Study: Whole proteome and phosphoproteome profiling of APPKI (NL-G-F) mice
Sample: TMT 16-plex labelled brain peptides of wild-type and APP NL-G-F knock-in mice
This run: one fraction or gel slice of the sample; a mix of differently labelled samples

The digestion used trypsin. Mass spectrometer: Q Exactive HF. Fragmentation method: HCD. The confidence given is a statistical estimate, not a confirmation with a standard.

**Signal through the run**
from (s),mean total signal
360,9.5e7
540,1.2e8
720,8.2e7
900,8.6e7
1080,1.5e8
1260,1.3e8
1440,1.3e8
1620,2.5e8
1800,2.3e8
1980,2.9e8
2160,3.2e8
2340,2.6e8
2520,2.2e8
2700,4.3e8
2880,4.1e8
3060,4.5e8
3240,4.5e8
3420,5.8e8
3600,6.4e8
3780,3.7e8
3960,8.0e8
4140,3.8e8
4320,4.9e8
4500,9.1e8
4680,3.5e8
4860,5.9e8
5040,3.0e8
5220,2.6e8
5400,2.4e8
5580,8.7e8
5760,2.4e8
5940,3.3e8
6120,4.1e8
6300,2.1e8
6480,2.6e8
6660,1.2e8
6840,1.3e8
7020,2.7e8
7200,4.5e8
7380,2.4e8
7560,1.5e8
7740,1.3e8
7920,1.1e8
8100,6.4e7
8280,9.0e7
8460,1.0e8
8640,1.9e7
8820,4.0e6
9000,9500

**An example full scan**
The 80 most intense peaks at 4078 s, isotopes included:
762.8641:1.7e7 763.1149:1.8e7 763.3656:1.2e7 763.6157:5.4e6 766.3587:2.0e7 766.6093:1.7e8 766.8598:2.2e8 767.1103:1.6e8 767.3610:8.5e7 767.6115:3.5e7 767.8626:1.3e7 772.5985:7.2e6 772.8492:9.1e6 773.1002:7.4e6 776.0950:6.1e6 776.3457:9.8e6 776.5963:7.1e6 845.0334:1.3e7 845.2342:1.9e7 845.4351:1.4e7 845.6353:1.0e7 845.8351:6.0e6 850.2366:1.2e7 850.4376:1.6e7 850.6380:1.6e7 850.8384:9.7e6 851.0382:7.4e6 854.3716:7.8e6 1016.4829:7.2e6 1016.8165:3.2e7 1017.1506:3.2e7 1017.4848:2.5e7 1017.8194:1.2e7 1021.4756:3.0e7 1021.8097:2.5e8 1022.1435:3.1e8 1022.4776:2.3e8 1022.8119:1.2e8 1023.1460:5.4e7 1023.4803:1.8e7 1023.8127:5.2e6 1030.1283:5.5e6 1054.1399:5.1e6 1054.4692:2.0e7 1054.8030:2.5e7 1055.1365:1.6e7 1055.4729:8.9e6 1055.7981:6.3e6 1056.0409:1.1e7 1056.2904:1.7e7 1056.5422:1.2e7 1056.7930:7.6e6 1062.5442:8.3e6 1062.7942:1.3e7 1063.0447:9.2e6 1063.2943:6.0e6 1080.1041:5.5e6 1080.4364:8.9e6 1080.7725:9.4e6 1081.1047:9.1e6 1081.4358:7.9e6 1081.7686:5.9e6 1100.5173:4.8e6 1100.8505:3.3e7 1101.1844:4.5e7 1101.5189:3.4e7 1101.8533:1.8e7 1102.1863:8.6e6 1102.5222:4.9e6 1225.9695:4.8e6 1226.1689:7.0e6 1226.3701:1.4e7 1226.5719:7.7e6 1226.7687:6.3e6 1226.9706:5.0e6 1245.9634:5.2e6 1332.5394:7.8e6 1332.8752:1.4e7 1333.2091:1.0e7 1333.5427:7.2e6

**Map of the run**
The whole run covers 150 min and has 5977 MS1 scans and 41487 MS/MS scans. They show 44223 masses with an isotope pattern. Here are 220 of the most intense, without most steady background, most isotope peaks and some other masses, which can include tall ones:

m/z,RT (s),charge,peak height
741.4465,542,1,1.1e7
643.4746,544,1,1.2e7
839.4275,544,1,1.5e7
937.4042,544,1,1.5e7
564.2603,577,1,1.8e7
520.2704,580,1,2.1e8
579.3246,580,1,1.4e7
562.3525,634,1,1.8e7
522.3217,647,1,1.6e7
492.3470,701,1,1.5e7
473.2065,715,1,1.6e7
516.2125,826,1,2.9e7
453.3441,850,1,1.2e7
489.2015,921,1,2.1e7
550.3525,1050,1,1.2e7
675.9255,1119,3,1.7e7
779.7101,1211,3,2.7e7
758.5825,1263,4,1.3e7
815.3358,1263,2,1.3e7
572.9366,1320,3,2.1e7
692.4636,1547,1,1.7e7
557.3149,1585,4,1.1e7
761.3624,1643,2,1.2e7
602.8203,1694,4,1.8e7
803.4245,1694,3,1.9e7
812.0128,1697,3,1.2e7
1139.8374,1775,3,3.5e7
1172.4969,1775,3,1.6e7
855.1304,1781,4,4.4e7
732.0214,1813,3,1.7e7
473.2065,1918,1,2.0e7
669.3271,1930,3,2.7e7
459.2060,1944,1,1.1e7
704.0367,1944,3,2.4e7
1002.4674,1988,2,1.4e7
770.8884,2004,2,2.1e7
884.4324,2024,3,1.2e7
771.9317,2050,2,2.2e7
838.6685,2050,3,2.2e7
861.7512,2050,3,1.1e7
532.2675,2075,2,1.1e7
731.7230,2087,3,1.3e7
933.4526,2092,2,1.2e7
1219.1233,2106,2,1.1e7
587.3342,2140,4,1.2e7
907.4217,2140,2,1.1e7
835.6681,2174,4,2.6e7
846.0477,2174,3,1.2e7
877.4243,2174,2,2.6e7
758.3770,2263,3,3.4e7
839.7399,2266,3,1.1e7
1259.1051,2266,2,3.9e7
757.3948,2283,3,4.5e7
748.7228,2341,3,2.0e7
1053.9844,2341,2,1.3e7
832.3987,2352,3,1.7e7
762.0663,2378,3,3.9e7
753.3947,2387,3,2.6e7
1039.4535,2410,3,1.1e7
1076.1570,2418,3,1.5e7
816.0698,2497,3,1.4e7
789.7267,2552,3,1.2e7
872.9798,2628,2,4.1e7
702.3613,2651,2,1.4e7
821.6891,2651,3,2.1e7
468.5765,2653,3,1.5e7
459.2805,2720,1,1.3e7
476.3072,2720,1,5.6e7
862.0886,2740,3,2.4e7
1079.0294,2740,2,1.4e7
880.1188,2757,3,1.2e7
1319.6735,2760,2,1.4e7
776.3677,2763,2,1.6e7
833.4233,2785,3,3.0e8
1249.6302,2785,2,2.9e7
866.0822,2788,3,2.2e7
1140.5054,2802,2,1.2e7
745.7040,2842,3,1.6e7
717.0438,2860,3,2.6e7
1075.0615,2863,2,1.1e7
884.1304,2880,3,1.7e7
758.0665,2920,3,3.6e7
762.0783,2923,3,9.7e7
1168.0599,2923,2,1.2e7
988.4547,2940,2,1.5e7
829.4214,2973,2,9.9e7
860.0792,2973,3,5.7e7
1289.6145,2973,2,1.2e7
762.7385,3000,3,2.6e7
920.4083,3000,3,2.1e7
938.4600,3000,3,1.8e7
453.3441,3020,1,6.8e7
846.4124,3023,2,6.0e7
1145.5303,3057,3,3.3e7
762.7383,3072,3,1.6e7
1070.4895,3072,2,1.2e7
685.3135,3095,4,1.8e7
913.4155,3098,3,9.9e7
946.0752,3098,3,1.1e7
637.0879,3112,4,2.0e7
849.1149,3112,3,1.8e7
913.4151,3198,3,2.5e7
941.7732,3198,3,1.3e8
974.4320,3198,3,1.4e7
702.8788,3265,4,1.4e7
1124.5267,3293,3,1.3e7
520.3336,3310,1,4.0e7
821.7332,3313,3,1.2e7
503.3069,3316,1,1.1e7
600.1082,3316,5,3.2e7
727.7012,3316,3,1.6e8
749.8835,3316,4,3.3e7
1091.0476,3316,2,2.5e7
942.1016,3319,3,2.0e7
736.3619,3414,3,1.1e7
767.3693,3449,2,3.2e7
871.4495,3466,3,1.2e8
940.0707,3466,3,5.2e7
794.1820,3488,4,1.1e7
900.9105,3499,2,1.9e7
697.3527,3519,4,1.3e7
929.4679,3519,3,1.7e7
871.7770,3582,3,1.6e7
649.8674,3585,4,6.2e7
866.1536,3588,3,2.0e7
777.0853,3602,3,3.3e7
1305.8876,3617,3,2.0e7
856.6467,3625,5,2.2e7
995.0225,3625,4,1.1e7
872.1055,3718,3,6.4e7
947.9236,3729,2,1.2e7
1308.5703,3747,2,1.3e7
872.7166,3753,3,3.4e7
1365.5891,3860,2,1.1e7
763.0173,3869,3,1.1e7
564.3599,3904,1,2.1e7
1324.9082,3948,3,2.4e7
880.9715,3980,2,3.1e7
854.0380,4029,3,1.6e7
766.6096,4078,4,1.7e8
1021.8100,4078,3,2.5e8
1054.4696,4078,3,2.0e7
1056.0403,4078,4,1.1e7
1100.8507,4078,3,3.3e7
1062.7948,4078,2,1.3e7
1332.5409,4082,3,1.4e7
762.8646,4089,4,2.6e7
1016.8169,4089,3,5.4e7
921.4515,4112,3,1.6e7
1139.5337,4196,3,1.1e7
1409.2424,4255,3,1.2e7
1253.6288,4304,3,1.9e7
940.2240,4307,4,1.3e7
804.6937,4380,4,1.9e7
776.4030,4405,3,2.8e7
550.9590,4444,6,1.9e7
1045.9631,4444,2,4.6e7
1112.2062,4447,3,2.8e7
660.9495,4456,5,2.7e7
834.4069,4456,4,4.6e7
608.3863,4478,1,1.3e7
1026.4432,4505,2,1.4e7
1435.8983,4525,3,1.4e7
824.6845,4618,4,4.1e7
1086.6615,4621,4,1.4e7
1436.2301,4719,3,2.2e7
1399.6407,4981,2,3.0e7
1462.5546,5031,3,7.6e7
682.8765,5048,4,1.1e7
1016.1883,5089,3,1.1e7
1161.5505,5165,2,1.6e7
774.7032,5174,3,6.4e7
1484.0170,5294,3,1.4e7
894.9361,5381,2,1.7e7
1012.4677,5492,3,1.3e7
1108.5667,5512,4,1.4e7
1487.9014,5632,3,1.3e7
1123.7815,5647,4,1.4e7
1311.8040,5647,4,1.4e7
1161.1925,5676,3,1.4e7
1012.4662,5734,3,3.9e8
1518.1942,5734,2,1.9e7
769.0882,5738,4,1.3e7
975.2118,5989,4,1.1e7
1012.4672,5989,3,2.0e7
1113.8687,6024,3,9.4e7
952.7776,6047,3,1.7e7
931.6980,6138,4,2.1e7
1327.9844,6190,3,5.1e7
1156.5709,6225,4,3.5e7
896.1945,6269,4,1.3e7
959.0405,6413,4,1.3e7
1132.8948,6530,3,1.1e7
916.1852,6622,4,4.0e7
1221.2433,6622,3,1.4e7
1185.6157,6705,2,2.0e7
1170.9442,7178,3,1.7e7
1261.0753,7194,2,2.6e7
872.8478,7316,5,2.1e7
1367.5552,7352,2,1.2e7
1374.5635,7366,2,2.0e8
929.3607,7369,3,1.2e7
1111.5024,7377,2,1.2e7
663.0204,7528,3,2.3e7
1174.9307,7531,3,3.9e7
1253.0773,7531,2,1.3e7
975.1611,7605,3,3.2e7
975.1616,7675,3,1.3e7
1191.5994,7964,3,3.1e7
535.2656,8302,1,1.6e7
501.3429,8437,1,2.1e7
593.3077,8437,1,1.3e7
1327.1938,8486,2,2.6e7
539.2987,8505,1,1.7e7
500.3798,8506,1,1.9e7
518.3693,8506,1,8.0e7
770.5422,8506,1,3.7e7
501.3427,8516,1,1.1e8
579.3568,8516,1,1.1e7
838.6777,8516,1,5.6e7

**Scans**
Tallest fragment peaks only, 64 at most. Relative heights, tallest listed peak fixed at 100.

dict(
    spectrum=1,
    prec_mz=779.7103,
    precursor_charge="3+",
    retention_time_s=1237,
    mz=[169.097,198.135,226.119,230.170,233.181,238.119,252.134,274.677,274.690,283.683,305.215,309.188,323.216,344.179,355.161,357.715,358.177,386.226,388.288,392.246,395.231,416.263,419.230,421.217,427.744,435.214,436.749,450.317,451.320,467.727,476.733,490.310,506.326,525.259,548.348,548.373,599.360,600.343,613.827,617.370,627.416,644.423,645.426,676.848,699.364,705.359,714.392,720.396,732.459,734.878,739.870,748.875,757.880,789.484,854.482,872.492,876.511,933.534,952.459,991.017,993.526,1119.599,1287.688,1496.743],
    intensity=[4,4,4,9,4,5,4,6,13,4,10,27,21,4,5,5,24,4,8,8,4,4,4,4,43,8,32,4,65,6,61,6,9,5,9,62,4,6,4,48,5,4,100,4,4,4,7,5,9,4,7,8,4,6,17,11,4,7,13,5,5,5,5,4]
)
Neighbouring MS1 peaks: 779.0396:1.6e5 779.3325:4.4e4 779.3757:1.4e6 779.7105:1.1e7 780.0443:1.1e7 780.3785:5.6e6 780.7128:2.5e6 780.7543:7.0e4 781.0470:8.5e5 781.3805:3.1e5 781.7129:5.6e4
Fragment annotation: 169.10 is internal PA | 226.12 is internal PAG | 274.68 is b2^2 | 274.69 is y2^2 | 305.22 is whole tag | 309.19 is b3-98^2 | 323.22 is y3^2 | 355.16 is internal PAGE | 357.72 is b4-98^2 | 358.18 is b3^2 | 386.23 is b5-98^2 | 392.25 is b1 | 435.21 is b5^2 | 451.32 is y1 | 476.73 is b6-98^2 | 525.26 is b7-98^2 | 548.35 is b2 | 548.37 is y2 | 617.37 is b3-98 | 627.42 is y3-18 | 645.43 is y3 | 732.46 is y4 | 789.48 is y5 | 876.51 is y6 | 933.53 is y7 | 952.46 is b6-98 | 1119.60 is y9 | 1287.69 is y11
Candidate: [TMTpro]-SRS[Phospho]PGT[Phospho]PAGEGSGSPPK[TMTpro]
Match probability: 99%
From: Alpha-adducin (Add1, Q9QYC0)

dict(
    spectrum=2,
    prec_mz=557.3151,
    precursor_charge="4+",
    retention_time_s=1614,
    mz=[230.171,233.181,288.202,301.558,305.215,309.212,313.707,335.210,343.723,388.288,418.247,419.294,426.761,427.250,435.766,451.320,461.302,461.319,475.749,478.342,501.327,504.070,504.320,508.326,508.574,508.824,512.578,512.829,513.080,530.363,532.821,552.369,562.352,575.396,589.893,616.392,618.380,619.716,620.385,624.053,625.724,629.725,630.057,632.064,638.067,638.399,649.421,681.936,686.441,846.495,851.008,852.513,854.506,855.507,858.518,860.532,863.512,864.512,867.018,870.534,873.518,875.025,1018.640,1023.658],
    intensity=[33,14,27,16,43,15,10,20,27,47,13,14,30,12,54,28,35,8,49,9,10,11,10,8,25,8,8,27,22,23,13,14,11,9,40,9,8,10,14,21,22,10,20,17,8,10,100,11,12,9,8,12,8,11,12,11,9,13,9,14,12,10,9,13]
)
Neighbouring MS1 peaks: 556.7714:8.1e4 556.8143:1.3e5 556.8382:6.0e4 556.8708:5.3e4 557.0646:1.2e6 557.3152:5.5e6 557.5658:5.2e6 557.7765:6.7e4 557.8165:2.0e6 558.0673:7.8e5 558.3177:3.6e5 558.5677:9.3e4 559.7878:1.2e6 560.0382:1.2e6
Fragment annotation: 305.22 is whole tag | 309.21 is b2^2 | 343.72 is b3-98^2 | 451.32 is y1 | 461.32 is b1 | 475.75 is b5-98^2 | 532.82 is precursor-98^4 | 552.37 is y2 | 589.89 is y5^2 | 649.42 is y3 | 686.44 is b3-98
Candidate: [TMTpro]-RRS[Phospho]PS[Phospho]PK[TMTpro]PTK[TMTpro]
Match probability: 99%
From: RNA-binding protein with serine-rich domain 1 (Rnps1, Q99M28)

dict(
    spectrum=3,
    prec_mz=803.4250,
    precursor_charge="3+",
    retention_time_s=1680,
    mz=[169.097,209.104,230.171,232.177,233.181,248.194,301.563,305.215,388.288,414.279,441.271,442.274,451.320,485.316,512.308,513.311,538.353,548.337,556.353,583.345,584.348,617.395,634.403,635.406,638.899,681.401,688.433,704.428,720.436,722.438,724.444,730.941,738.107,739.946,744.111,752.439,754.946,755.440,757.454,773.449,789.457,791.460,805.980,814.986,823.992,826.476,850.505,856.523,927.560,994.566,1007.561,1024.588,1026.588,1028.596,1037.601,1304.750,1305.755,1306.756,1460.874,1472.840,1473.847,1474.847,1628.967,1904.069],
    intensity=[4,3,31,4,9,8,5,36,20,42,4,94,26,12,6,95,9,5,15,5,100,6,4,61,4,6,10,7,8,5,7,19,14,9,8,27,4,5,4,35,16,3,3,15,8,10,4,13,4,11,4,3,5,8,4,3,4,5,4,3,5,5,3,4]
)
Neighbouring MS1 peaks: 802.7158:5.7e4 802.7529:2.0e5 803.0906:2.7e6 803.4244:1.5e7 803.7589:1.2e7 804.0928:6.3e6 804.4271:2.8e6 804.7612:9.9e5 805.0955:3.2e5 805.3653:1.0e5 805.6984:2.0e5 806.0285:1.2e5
Fragment annotation: 169.10 is internal AP | 305.22 is whole tag | 414.28 is a1 | 442.27 is b1 | 451.32 is y1 | 485.32 is a2 | 513.31 is b2 | 538.35 is y2 | 556.35 is a3 | 584.35 is b3 | 617.40 is y3-18 | 635.41 is y3 | 681.40 is b4 | 688.43 is internal PSAK[TMTpro] | 704.43 is y4-98 | 720.44 is b9^2 | 724.44 is a5 | 752.44 is b5 | 754.95 is b10-98^2 | 856.52 is internal PAPSAK[TMTpro] | 1007.56 is b8
Candidate: [TMTpro]-HAAPAPSAK[TMTpro]S[Phospho]S[Phospho]PSK[TMTpro]
Match probability: 85%
Close rivals: [TMTpro]-HAAPAPS[Phospho]AK[TMTpro]SS[Phospho]PSK[TMTpro] (10%)
Too few site-determining ions to place the modification firmly.
From: Dihydropyrimidinase-related protein 1 (Crmp1, P97427)

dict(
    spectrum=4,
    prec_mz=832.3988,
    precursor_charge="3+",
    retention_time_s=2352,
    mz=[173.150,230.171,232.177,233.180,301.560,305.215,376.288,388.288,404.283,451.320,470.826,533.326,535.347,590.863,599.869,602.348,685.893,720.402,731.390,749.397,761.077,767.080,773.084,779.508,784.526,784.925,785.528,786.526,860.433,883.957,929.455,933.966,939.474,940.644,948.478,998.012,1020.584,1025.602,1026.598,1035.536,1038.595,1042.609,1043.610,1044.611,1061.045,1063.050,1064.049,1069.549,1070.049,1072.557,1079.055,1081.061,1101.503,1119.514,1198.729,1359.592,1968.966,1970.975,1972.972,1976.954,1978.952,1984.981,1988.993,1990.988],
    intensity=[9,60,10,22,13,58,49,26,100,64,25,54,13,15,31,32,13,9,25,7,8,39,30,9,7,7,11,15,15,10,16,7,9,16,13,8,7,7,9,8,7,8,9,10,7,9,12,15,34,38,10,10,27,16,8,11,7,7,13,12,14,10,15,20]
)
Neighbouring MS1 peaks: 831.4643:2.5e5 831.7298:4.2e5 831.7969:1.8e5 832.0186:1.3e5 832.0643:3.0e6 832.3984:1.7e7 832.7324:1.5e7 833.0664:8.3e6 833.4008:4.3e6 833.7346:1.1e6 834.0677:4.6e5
Fragment annotation: 305.22 is whole tag | 376.29 is a1 | 404.28 is b1 | 451.32 is y1 | 470.83 is y3^2 | 533.33 is b2 | 535.35 is y4^2 | 590.86 is y5-18^2 | 599.87 is y5^2 | 602.35 is b3-98 | 685.89 is y7^2 | 720.40 is y8-98^2 | 731.39 is b4-98 | 784.93 is y9-98^2 | 860.43 is b5-98 | 940.64 is y3 | 1198.73 is y5
Candidate: [TMTpro]-VES[Phospho]EES[Phospho]GDEEGK[TMTpro]K[TMTpro]
Match probability: 99%
From: Protein phosphatase 1 regulatory subunit 7 (Ppp1r7, Q3UM45)

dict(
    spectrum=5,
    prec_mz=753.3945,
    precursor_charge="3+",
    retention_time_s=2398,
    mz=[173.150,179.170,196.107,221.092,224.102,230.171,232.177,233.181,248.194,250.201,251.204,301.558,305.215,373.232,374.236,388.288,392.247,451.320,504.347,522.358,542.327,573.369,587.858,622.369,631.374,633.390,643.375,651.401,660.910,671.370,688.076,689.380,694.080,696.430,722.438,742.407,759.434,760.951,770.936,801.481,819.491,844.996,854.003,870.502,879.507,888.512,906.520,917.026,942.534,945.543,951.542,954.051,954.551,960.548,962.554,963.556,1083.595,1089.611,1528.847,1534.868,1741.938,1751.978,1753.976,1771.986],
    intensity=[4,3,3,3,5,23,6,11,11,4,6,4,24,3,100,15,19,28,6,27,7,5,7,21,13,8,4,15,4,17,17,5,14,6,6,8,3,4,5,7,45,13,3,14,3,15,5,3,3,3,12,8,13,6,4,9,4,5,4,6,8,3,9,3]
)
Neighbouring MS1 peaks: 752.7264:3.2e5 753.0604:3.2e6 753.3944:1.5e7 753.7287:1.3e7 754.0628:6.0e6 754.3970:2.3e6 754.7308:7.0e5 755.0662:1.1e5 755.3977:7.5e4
Fragment annotation: 305.22 is whole tag | 451.32 is y1 | 504.35 is y2-18 | 522.36 is y2 | 542.33 is b3-98 | 587.86 is b6-98^2 | 633.39 is y3-18 | 651.40 is y3 | 660.91 is y7-98^2 | 671.37 is b4-98 | 696.43 is y8-98^2 | 722.44 is y4 | 742.41 is b5-98 | 760.95 is y9-98^2 | 801.48 is y5-18 | 819.49 is y5 | 845.00 is y11-98^2 | 888.51 is y6-98
Candidate: [TMTpro]-S[Phospho]PAEAK[TMTpro]S[Phospho]PAEAK[TMTpro]
Match probability: 99%
From: Neurofilament heavy polypeptide (Nefh, P19246)

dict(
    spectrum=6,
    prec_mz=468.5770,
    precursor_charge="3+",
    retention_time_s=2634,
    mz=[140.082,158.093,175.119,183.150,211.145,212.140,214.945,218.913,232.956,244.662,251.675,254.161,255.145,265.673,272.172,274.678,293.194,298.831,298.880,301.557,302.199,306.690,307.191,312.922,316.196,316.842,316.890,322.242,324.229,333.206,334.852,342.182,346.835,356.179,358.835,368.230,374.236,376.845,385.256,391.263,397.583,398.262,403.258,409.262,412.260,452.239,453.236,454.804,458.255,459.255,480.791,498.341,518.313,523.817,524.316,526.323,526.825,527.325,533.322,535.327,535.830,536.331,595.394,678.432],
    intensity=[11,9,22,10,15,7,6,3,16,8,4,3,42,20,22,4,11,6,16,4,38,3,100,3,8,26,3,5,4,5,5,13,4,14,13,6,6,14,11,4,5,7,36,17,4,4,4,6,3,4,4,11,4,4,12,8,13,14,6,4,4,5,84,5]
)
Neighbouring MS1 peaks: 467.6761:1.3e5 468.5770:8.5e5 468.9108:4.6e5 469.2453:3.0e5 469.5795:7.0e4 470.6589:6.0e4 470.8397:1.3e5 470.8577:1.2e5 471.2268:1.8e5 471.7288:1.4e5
Fragment annotation: 158.09 is y1-17 | 175.12 is y1 | 254.16 is y2-18 | 255.15 is y2-17 | 265.67 is b2-98^2 | 272.17 is y2 | 324.23 is internal PLL | 356.18 is b3-98^2 | 368.23 is y3-17 | 385.26 is y3 | 498.34 is y4 | 595.39 is y5 | 678.43 is y6-98
Candidate: [TMTpro]-S[Phospho]RT[Phospho]PLLPR
Match probability: 99%
From: Serine/arginine repetitive matrix protein 2 (Srrm2, Q8BTI8)

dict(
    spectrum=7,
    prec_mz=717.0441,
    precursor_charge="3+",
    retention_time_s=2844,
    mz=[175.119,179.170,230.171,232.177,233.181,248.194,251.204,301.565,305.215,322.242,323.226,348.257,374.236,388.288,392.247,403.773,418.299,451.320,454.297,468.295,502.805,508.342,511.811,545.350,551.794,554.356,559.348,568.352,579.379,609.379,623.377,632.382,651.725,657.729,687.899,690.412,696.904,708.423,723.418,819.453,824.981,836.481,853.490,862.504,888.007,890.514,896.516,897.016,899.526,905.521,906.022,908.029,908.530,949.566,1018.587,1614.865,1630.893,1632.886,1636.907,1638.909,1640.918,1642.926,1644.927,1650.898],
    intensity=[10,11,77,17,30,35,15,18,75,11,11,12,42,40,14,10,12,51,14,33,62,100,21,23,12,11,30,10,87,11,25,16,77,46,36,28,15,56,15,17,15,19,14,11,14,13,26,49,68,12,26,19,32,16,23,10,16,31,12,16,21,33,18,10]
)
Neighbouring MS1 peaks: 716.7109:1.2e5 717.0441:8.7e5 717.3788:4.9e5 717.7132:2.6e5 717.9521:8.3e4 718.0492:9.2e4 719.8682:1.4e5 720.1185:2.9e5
Fragment annotation: 305.22 is whole tag | 403.77 is b2-98^2 | 451.32 is y1 | 468.30 is b3-98^2 | 508.34 is y2 | 551.79 is b4-98^2 | 579.38 is y3 | 690.41 is y4-18 | 708.42 is y4 | 819.45 is y5-17 | 836.48 is y5 | 949.57 is y6 | 1018.59 is y7-98
Candidate: [TMTpro]-S[Phospho]K[TMTpro]ES[Phospho]LQEAGK[TMTpro]
Match probability: 99%
From: Monocarboxylate transporter 1 (Slc16a1, P53986)

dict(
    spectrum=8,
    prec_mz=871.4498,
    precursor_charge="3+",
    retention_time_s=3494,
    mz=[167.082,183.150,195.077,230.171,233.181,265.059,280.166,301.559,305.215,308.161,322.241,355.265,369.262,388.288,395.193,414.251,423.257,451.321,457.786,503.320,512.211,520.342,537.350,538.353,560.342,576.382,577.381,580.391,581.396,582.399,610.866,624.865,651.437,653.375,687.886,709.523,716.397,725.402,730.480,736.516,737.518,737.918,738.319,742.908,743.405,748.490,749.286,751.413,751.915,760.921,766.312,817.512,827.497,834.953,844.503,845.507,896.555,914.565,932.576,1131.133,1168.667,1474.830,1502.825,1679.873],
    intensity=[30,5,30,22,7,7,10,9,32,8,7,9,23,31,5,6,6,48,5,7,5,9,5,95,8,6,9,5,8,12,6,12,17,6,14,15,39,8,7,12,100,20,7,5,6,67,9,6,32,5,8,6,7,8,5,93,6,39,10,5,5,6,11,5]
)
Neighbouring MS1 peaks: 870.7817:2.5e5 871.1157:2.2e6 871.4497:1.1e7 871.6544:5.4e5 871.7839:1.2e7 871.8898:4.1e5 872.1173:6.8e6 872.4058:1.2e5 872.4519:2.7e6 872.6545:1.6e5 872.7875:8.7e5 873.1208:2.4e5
Fragment annotation: 265.06 is internal PS[Phospho] | 305.22 is whole tag | 369.26 is b1^2 | 451.32 is y1 | 457.79 is y6-98^2 | 503.32 is b4^2 | 512.21 is internal PGNNE | 520.34 is y2-18 | 538.35 is y2 | 560.34 is b5^2 | 624.87 is b6^2 | 651.44 is y3 | 653.38 is b7^2 | 687.89 is b8-98^2 | 709.52 is a1 | 716.40 is b9-98^2 | 730.48 is y4-18 | 737.52 is b1 | 748.49 is y4 | 751.92 is b10-98^2 | 817.51 is y5-98 | 914.57 is y6-98 | 1502.83 is b10-98
Candidate: [TMTpro]-K[TMTpro]PGNNEGS[Phospho]GAPS[Phospho]PLSK[TMTpro]
Match probability: 99%
From: Clathrin coat assembly protein AP180 (Snap91, Q61548)

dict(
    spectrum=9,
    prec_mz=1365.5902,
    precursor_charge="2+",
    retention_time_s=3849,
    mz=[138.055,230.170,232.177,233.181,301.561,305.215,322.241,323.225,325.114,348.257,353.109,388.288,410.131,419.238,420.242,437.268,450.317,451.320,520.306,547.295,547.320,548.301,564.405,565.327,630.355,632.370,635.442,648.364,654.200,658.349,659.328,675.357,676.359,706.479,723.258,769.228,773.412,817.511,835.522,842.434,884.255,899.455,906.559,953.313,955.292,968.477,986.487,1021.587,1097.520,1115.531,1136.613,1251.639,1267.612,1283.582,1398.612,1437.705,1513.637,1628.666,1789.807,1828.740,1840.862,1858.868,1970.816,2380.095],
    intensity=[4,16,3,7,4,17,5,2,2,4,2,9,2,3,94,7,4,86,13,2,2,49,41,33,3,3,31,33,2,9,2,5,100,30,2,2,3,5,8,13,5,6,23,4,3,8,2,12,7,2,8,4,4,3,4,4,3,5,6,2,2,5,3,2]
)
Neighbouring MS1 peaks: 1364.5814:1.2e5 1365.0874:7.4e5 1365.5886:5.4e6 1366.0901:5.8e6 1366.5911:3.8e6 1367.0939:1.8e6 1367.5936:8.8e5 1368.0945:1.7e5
Fragment annotation: 305.22 is whole tag | 420.24 is b1 | 451.32 is y1 | 520.31 is a2 | 548.30 is b2 | 564.41 is y2 | 635.44 is y3 | 648.36 is a3 | 658.35 is b3-18 | 659.33 is b3-17 | 676.36 is b3 | 706.48 is y4 | 773.41 is b4 | 817.51 is y5-18 | 835.52 is y5 | 842.43 is b5-98 | 899.46 is b6-98 | 906.56 is y6 | 1021.59 is y7 | 1136.61 is y8 | 1251.64 is y9 | 1437.71 is y11
Candidate: [TMTpro]-DQQPS[Phospho]GS[Phospho]EGEDDDAEAALK[TMTpro]
Match probability: 99%
From: THUMP domain-containing protein 1 (Thumpd1, Q99J36)

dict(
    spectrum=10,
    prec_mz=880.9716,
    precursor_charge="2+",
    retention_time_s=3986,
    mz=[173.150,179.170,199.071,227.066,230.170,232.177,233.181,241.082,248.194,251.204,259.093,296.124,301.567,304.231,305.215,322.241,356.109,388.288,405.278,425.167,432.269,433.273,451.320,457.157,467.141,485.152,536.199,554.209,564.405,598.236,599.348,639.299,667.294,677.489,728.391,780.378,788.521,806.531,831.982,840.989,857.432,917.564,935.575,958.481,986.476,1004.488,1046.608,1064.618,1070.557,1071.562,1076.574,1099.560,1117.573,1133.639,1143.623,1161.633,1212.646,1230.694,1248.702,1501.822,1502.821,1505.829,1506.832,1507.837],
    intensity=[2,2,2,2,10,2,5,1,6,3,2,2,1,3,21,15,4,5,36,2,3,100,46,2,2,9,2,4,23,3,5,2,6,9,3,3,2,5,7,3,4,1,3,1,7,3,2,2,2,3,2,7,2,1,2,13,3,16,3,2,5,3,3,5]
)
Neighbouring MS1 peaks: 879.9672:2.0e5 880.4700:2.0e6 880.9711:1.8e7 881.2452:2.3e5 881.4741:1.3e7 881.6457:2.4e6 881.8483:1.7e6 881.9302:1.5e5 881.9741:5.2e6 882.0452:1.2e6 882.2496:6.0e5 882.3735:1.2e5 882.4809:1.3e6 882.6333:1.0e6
Fragment annotation: 241.08 is internal EE-18 | 259.09 is internal EE | 305.22 is whole tag | 405.28 is a1 | 433.27 is b1 | 451.32 is y1 | 564.41 is y2 | 599.35 is b3-98 | 677.49 is y3 | 728.39 is b4-98 | 788.52 is y4-18 | 806.53 is y4 | 831.98 is precursor-98^2 | 857.43 is b5-98 | 917.56 is y5-18 | 935.58 is y5 | 986.48 is b6-98 | 1046.61 is y6-18 | 1064.62 is y6 | 1099.56 is b7-98 | 1133.64 is y7-98 | 1212.65 is b8-98 | 1230.69 is y8-98
Candidate: [TMTpro]-QPS[Phospho]EEEIIK[TMTpro]
Match probability: 99%
From: Astrocytic phosphoprotein PEA-15 (Pea15, Q62048)

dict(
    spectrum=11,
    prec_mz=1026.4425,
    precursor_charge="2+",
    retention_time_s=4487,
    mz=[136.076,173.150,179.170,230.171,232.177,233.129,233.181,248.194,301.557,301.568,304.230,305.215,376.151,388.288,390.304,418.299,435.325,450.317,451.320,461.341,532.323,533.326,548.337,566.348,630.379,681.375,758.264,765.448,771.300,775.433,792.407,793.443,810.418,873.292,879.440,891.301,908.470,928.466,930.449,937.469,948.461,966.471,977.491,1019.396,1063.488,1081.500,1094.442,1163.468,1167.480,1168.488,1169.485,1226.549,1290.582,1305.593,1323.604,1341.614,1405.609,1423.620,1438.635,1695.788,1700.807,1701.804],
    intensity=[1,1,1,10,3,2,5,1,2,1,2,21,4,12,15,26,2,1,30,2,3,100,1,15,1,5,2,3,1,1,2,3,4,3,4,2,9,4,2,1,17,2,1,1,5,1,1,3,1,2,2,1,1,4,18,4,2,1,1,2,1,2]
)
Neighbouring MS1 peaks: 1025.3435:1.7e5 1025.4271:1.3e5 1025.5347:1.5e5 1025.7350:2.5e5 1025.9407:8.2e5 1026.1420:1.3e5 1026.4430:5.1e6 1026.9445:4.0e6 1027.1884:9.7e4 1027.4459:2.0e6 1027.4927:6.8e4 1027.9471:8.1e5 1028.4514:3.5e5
Fragment annotation: 136.08 is immonium Y | 305.22 is whole tag | 376.15 is internal DPY | 390.30 is a1 | 418.30 is b1 | 451.32 is y1 | 533.33 is b2 | 548.34 is y2-18 | 566.35 is y2 | 630.38 is b3 | 681.38 is y3 | 765.45 is a4 | 775.43 is b4-18 | 792.41 is y4-18 | 793.44 is b4 | 810.42 is y4 | 879.44 is y5-98 | 908.47 is b5 | 977.49 is b6-98
Candidate: [TMTpro]-LDPYDS[Phospho]S[Phospho]EDDK[TMTpro]
Match probability: 99%
From: Septin-4 (Septin4, P28661)

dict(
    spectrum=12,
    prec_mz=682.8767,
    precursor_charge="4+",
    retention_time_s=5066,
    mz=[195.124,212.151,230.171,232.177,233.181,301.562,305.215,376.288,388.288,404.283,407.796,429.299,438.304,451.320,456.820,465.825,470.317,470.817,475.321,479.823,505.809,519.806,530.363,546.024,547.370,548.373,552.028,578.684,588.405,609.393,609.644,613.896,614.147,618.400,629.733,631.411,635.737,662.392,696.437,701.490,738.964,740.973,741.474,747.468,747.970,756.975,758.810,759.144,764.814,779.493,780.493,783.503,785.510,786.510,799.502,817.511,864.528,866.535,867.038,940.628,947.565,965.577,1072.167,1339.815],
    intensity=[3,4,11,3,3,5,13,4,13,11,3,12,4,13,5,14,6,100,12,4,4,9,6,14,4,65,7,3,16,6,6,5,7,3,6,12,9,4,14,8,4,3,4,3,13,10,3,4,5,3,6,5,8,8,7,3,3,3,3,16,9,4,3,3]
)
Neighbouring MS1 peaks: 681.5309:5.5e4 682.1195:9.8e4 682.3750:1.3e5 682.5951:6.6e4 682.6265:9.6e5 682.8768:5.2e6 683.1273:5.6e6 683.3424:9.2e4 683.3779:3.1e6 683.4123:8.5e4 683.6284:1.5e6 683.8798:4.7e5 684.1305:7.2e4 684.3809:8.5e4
Fragment annotation: 305.22 is whole tag | 376.29 is a1 | 404.28 is b1 | 429.30 is b5^2 | 451.32 is y1 | 470.82 is b6-98^2 | 475.32 is b2 | 519.81 is b6^2 | 530.36 is y2-18 | 548.37 is y2 | 588.41 is b3 | 631.41 is y3-98 | 701.49 is b4 | 799.50 is y5-98 | 940.63 is b6-98
Candidate: [TMTpro]-VAIIRT[Phospho]PPK[TMTpro]S[Phospho]PAT[Phospho]PK[TMTpro]
Match probability: 99%
From: Microtubule-associated protein 2 (Map2, P20357)

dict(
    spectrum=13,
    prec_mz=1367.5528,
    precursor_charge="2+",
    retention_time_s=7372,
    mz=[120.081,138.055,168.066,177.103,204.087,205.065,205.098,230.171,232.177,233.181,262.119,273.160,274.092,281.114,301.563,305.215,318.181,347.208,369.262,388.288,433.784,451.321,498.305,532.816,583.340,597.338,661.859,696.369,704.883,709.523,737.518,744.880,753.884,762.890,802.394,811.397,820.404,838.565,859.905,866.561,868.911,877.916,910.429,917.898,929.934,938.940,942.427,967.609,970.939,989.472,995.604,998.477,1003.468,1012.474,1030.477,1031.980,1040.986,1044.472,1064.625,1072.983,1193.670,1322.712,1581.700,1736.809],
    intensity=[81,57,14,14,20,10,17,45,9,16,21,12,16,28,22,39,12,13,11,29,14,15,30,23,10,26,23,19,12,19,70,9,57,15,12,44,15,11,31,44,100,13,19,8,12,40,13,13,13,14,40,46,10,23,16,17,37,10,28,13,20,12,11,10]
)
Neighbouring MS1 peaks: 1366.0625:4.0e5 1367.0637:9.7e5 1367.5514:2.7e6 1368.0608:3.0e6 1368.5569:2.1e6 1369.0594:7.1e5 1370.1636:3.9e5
Fragment annotation: 120.08 is immonium F | 262.12 is internal GFG | 281.11 is y2 | 305.22 is whole tag | 318.18 is internal FGL | 709.52 is a1 | 737.52 is b1 | 838.57 is a2 | 866.56 is b2 | 917.90 is b10-98^2 | 967.61 is a3 | 995.60 is b3 | 1064.63 is b4-98 | 1193.67 is b5-98 | 1322.71 is b6-98
Candidate: [TMTpro]-K[TMTpro]EES[Phospho]EES[Phospho]DDDM[Oxidation]GFGLFD
Match probability: 99%
From: Large ribosomal subunit protein P2 (Rplp2, P99027)

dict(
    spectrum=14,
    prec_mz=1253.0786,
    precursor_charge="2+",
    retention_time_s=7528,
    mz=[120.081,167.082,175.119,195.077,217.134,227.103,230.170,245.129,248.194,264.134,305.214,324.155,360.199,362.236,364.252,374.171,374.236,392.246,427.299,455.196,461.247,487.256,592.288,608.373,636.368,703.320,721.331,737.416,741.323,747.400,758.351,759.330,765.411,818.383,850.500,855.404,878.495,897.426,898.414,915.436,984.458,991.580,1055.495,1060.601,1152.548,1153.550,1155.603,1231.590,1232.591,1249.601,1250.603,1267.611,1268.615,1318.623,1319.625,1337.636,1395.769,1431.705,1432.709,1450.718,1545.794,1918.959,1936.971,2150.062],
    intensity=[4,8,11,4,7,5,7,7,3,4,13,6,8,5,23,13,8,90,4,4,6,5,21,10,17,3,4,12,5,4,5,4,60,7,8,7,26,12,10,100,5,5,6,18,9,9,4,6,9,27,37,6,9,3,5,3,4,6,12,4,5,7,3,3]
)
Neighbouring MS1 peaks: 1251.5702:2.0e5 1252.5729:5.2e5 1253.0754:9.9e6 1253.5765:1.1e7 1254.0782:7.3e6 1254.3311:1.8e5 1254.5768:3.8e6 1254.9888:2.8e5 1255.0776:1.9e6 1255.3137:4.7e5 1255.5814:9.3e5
Fragment annotation: 120.08 is immonium F | 175.12 is y1 | 217.13 is internal PF-28 | 227.10 is internal PE | 245.13 is internal PF | 305.21 is whole tag | 324.16 is internal PPE | 360.20 is y3 | 364.25 is a1 | 374.17 is internal PFE | 392.25 is b1 | 455.20 is internal PPEM | 461.25 is y4 | 487.26 is internal PFEI | 592.29 is y5 | 608.37 is a3 | 636.37 is b3 | 703.32 is y6-18 | 721.33 is y6 | 737.42 is a4 | 747.40 is b4-18 | 765.41 is b4 | 818.38 is y7 | 850.50 is a5 | 878.50 is b5 | 897.43 is y8-18 | 898.41 is y8-17 | 915.44 is y8 | 984.46 is y9-98 | 991.58 is b6 | 1055.50 is y10-98 | 1060.60 is b7-98 | 1152.55 is y11-98 | 1153.55 is y11-98 M+1 | 1249.60 is y12-98 | 1250.60 is y12-98 M+1
Candidate: [TMTpro]-SPFEIIS[Phospho]PPAS[Phospho]PPEMTGQR
Match probability: 99%
From: Microtubule-associated protein 1A (Map1a, Q9QYR6)

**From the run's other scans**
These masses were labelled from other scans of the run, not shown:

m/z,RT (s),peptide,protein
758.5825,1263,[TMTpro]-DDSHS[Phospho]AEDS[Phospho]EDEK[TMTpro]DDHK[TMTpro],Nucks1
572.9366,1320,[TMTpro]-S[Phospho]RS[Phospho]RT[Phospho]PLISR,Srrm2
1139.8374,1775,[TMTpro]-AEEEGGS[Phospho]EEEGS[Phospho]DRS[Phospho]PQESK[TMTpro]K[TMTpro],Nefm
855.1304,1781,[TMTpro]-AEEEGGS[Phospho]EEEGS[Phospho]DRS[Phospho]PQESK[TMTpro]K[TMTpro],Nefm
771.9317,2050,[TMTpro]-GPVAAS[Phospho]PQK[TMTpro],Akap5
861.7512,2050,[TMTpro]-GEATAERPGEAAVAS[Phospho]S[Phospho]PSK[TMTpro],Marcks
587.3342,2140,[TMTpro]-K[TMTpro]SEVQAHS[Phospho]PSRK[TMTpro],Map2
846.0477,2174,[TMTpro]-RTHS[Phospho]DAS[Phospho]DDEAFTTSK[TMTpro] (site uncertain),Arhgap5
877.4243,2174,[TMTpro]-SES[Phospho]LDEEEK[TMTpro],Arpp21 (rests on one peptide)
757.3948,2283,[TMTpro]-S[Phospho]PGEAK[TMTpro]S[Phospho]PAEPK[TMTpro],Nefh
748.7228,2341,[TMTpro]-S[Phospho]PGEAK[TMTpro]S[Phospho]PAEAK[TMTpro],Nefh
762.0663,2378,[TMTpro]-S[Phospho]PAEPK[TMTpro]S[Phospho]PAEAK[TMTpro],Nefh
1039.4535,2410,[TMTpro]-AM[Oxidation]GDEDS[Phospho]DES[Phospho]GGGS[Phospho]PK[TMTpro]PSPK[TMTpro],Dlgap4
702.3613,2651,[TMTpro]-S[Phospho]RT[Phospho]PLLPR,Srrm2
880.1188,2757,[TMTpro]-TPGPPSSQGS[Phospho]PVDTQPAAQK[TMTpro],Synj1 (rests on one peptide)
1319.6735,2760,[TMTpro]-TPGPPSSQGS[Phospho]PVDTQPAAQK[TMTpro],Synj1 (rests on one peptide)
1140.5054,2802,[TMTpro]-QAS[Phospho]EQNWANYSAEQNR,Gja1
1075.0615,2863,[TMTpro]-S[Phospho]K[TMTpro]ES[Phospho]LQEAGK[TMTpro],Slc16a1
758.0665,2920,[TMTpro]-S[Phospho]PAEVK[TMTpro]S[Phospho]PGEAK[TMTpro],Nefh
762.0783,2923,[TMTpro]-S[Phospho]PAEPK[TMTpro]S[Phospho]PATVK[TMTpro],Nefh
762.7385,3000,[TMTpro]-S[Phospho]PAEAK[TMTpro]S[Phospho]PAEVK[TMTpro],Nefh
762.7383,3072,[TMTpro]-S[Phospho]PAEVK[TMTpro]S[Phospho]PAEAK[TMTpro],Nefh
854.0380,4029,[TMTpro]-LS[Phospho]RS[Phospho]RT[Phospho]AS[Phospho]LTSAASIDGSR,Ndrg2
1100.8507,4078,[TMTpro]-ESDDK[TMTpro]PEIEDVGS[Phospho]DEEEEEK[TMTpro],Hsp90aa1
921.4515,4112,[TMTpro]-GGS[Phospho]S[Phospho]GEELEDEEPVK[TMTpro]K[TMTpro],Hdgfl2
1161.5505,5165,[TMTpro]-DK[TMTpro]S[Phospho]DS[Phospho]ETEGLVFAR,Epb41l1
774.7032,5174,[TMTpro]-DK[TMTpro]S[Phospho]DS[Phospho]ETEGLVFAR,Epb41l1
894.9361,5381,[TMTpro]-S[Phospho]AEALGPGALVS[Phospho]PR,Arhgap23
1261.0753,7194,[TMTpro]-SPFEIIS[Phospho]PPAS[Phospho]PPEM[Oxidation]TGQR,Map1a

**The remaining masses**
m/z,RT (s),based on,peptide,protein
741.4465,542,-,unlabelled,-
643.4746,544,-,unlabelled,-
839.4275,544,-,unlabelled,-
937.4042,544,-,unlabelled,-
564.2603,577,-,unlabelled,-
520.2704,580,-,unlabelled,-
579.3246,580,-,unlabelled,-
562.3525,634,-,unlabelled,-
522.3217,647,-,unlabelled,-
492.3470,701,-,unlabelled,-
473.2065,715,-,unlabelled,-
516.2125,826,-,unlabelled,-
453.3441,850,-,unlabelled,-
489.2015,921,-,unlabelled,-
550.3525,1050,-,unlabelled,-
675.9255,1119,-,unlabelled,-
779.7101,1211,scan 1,[TMTpro]-SRS[Phospho]PGT[Phospho]PAGEGSGSPPK[TMTpro],Add1
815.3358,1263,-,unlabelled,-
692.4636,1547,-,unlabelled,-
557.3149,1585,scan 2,[TMTpro]-RRS[Phospho]PS[Phospho]PK[TMTpro]PTK[TMTpro],Rnps1
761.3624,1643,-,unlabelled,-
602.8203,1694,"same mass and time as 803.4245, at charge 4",[TMTpro]-HAAPAPSAK[TMTpro]S[Phospho]S[Phospho]PSK[TMTpro] (site uncertain),Crmp1
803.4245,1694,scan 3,[TMTpro]-HAAPAPSAK[TMTpro]S[Phospho]S[Phospho]PSK[TMTpro] (site uncertain),Crmp1
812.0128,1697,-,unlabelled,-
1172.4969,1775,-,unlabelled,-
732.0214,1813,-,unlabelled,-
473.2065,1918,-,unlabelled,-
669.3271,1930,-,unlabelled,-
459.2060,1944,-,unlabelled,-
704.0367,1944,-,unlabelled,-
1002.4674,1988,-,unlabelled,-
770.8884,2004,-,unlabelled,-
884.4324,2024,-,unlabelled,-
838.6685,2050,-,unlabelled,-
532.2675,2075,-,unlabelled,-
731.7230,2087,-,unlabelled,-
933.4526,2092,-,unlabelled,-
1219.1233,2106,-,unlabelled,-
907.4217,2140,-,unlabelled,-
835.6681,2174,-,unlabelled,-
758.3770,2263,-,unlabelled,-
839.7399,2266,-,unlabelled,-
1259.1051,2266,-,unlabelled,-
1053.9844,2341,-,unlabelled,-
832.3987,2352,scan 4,[TMTpro]-VES[Phospho]EES[Phospho]GDEEGK[TMTpro]K[TMTpro],Ppp1r7
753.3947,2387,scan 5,[TMTpro]-S[Phospho]PAEAK[TMTpro]S[Phospho]PAEAK[TMTpro],Nefh
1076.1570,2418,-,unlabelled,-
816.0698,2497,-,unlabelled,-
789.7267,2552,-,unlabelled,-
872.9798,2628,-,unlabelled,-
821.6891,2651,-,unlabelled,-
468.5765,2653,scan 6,[TMTpro]-S[Phospho]RT[Phospho]PLLPR,Srrm2
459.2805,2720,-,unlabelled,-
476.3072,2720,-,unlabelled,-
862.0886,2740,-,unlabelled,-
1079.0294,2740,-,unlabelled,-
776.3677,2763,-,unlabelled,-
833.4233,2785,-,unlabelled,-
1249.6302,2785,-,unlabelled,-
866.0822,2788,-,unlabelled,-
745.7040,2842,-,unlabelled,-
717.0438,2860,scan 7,[TMTpro]-S[Phospho]K[TMTpro]ES[Phospho]LQEAGK[TMTpro],Slc16a1
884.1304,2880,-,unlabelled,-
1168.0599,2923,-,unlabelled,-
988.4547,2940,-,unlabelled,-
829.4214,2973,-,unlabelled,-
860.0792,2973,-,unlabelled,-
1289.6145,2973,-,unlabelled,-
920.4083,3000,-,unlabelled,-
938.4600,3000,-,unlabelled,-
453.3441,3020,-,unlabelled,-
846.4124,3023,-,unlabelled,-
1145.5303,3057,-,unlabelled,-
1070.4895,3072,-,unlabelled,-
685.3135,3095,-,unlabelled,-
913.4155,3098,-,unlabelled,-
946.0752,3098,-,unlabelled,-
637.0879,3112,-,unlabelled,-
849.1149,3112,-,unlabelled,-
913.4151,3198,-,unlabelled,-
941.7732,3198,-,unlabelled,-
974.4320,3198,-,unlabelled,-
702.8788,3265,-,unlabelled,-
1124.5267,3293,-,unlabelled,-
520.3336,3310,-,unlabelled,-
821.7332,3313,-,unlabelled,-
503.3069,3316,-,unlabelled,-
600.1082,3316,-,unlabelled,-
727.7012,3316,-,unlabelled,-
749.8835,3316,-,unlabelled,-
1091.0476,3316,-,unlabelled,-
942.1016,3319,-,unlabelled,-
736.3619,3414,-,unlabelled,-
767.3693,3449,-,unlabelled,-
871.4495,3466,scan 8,[TMTpro]-K[TMTpro]PGNNEGS[Phospho]GAPS[Phospho]PLSK[TMTpro],Snap91
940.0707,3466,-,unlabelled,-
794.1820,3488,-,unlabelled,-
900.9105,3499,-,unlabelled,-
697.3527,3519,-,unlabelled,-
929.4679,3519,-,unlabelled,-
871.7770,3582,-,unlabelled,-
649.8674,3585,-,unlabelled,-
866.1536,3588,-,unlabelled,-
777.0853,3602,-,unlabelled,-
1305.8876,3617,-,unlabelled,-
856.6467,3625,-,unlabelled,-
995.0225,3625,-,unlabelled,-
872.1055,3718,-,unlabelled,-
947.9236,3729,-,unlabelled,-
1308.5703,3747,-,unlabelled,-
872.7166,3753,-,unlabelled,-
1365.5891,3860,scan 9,[TMTpro]-DQQPS[Phospho]GS[Phospho]EGEDDDAEAALK[TMTpro],Thumpd1
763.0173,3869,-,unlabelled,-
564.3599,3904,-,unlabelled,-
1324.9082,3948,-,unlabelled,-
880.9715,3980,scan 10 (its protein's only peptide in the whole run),[TMTpro]-QPS[Phospho]EEEIIK[TMTpro],Pea15 (rests on one peptide)
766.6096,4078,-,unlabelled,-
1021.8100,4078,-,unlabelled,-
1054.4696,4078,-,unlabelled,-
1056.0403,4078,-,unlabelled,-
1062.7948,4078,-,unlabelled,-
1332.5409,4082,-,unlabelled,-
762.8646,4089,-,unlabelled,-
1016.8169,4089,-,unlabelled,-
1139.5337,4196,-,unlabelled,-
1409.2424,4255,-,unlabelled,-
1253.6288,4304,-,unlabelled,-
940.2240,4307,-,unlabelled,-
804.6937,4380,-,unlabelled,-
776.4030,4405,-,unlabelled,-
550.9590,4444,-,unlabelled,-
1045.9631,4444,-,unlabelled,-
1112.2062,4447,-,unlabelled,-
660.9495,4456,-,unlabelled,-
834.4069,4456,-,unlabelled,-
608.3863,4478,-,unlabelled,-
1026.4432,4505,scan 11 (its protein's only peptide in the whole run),[TMTpro]-LDPYDS[Phospho]S[Phospho]EDDK[TMTpro],Septin4 (rests on one peptide)
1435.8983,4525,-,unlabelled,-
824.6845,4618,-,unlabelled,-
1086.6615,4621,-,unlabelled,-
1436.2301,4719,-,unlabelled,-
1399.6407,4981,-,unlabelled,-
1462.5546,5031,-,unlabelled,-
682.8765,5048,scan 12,[TMTpro]-VAIIRT[Phospho]PPK[TMTpro]S[Phospho]PAT[Phospho]PK[TMTpro],Map2
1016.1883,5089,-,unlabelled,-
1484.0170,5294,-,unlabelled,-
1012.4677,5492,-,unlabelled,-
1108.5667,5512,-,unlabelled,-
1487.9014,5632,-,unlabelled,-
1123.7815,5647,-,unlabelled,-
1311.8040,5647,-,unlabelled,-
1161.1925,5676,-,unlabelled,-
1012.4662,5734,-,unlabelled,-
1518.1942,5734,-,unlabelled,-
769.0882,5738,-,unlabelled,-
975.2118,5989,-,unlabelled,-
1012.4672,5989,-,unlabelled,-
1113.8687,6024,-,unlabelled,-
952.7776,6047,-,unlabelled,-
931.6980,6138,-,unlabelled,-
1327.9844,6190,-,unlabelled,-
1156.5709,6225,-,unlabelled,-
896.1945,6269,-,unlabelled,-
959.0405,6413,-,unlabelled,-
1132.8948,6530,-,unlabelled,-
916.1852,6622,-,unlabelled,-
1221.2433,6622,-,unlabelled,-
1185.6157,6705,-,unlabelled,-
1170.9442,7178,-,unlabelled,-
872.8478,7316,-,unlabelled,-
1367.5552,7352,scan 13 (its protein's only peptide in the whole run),[TMTpro]-K[TMTpro]EES[Phospho]EES[Phospho]DDDM[Oxidation]GFGLFD,Rplp2 (rests on one peptide)
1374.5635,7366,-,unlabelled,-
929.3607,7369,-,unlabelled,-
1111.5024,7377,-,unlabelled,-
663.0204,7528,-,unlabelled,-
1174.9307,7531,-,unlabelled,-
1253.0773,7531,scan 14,[TMTpro]-SPFEIIS[Phospho]PPAS[Phospho]PPEMTGQR,Map1a
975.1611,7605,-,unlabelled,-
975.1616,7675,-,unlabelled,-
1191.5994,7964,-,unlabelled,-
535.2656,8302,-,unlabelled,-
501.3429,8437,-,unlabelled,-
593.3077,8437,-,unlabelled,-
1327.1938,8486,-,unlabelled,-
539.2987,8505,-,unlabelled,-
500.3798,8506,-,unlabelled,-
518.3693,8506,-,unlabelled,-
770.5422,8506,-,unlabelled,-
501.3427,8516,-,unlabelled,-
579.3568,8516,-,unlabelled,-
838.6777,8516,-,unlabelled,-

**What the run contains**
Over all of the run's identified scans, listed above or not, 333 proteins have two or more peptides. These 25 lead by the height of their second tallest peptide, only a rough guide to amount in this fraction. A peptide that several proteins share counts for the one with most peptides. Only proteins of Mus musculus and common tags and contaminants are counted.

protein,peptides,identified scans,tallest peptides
"Neurofilament heavy polypeptide (Nefh, P19246)",25,50,9.7e7 4.5e7 3.9e7
"Alpha-adducin (Add1, Q9QYC0)",5,11,3.5e7 2.7e7 6.0e5
"Serine/arginine repetitive matrix protein 2 (Srrm2, Q8BTI8)",20,60,2.1e7 1.5e7 4.4e6
"Microtubule-associated protein 2 (Map2, P20357)",21,55,1.2e7 1.1e7 1.2e6
"Dihydropyrimidinase-related protein 2 (Dpysl2, A0AAQ4VMY7)",7,36,4.5e7 1.1e7 8.5e6
"Myc box-dependent-interacting protein 1 (Bin1, O08539)",2,9,1.2e7 1.0e7
"Erythrocyte membrane protein band 4.1 like 1 (Epb41l1, E9PV14)",13,39,6.4e7 9.8e6 5.3e6
"SH3-containing GRB2-like protein 3-interacting protein 1 (Sgip1, Q8VD37)",9,27,1.3e7 9.2e6 4.9e6
"Protein FAM131B (Fam131b, Q3TY60)",3,5,9.5e6 6.7e6 3.2e5
"Nuclear ubiquitous casein and cyclin-dependent kinase substrate 1 (Nucks1, Q80XU3)",6,29,1.3e7 6.4e6 4.9e6
"Serine/arginine repetitive matrix protein 1 (Srrm1, Q52KI8)",19,74,9.4e6 6.3e6 5.0e6
"Microtubule-associated protein 1A (Map1a, Q9QYR6)",13,42,2.6e7 6.3e6 2.3e6
"Heat shock protein HSP 90-alpha (Hsp90aa1, P07901)",6,10,3.3e7 5.3e6 6.6e5
"Kinesin light chain (Klc2, Q91YS4)",2,5,7.2e6 5.3e6
"Microtubule-associated protein tau (Mapt, P10637)",9,55,2.0e7 4.6e6 2.5e6
"Protein NDRG2 (Ndrg2, Q9QYG0)",3,51,1.6e7 4.3e6 7.7e5
"Syntaxin-1A (Stx1a, O35526)",6,13,5.8e6 4.2e6 1.2e6
"Clathrin coat assembly protein AP180 (Snap91, Q61548)",2,11,1.2e8 4.0e6
"Neurofilament medium polypeptide (Nefm, P08553)",10,20,3.5e7 3.7e6 1.4e6
"Protein phosphatase 1 regulatory subunit 7 (Ppp1r7, Q3UM45)",5,14,1.7e7 3.4e6 1.1e6
"THUMP domain-containing protein 1 (Thumpd1, Q99J36)",2,6,1.1e7 3.4e6
"Tubulin polymerization-promoting protein (Tppp, Q7TQD2)",3,10,4.4e6 3.3e6 1.7e5
"Ankyrin-2 (Ank2, Q8C8R3)",15,27,3.3e7 2.9e6 1.3e6
"Leucine-rich repeat-containing protein 7 (Lrrc7, Q80TE7)",4,6,7.9e6 2.9e6 7.3e5
"Excitatory amino acid transporter 2 (Slc1a2, P43006)",7,33,3.5e6 2.5e6 1.6e6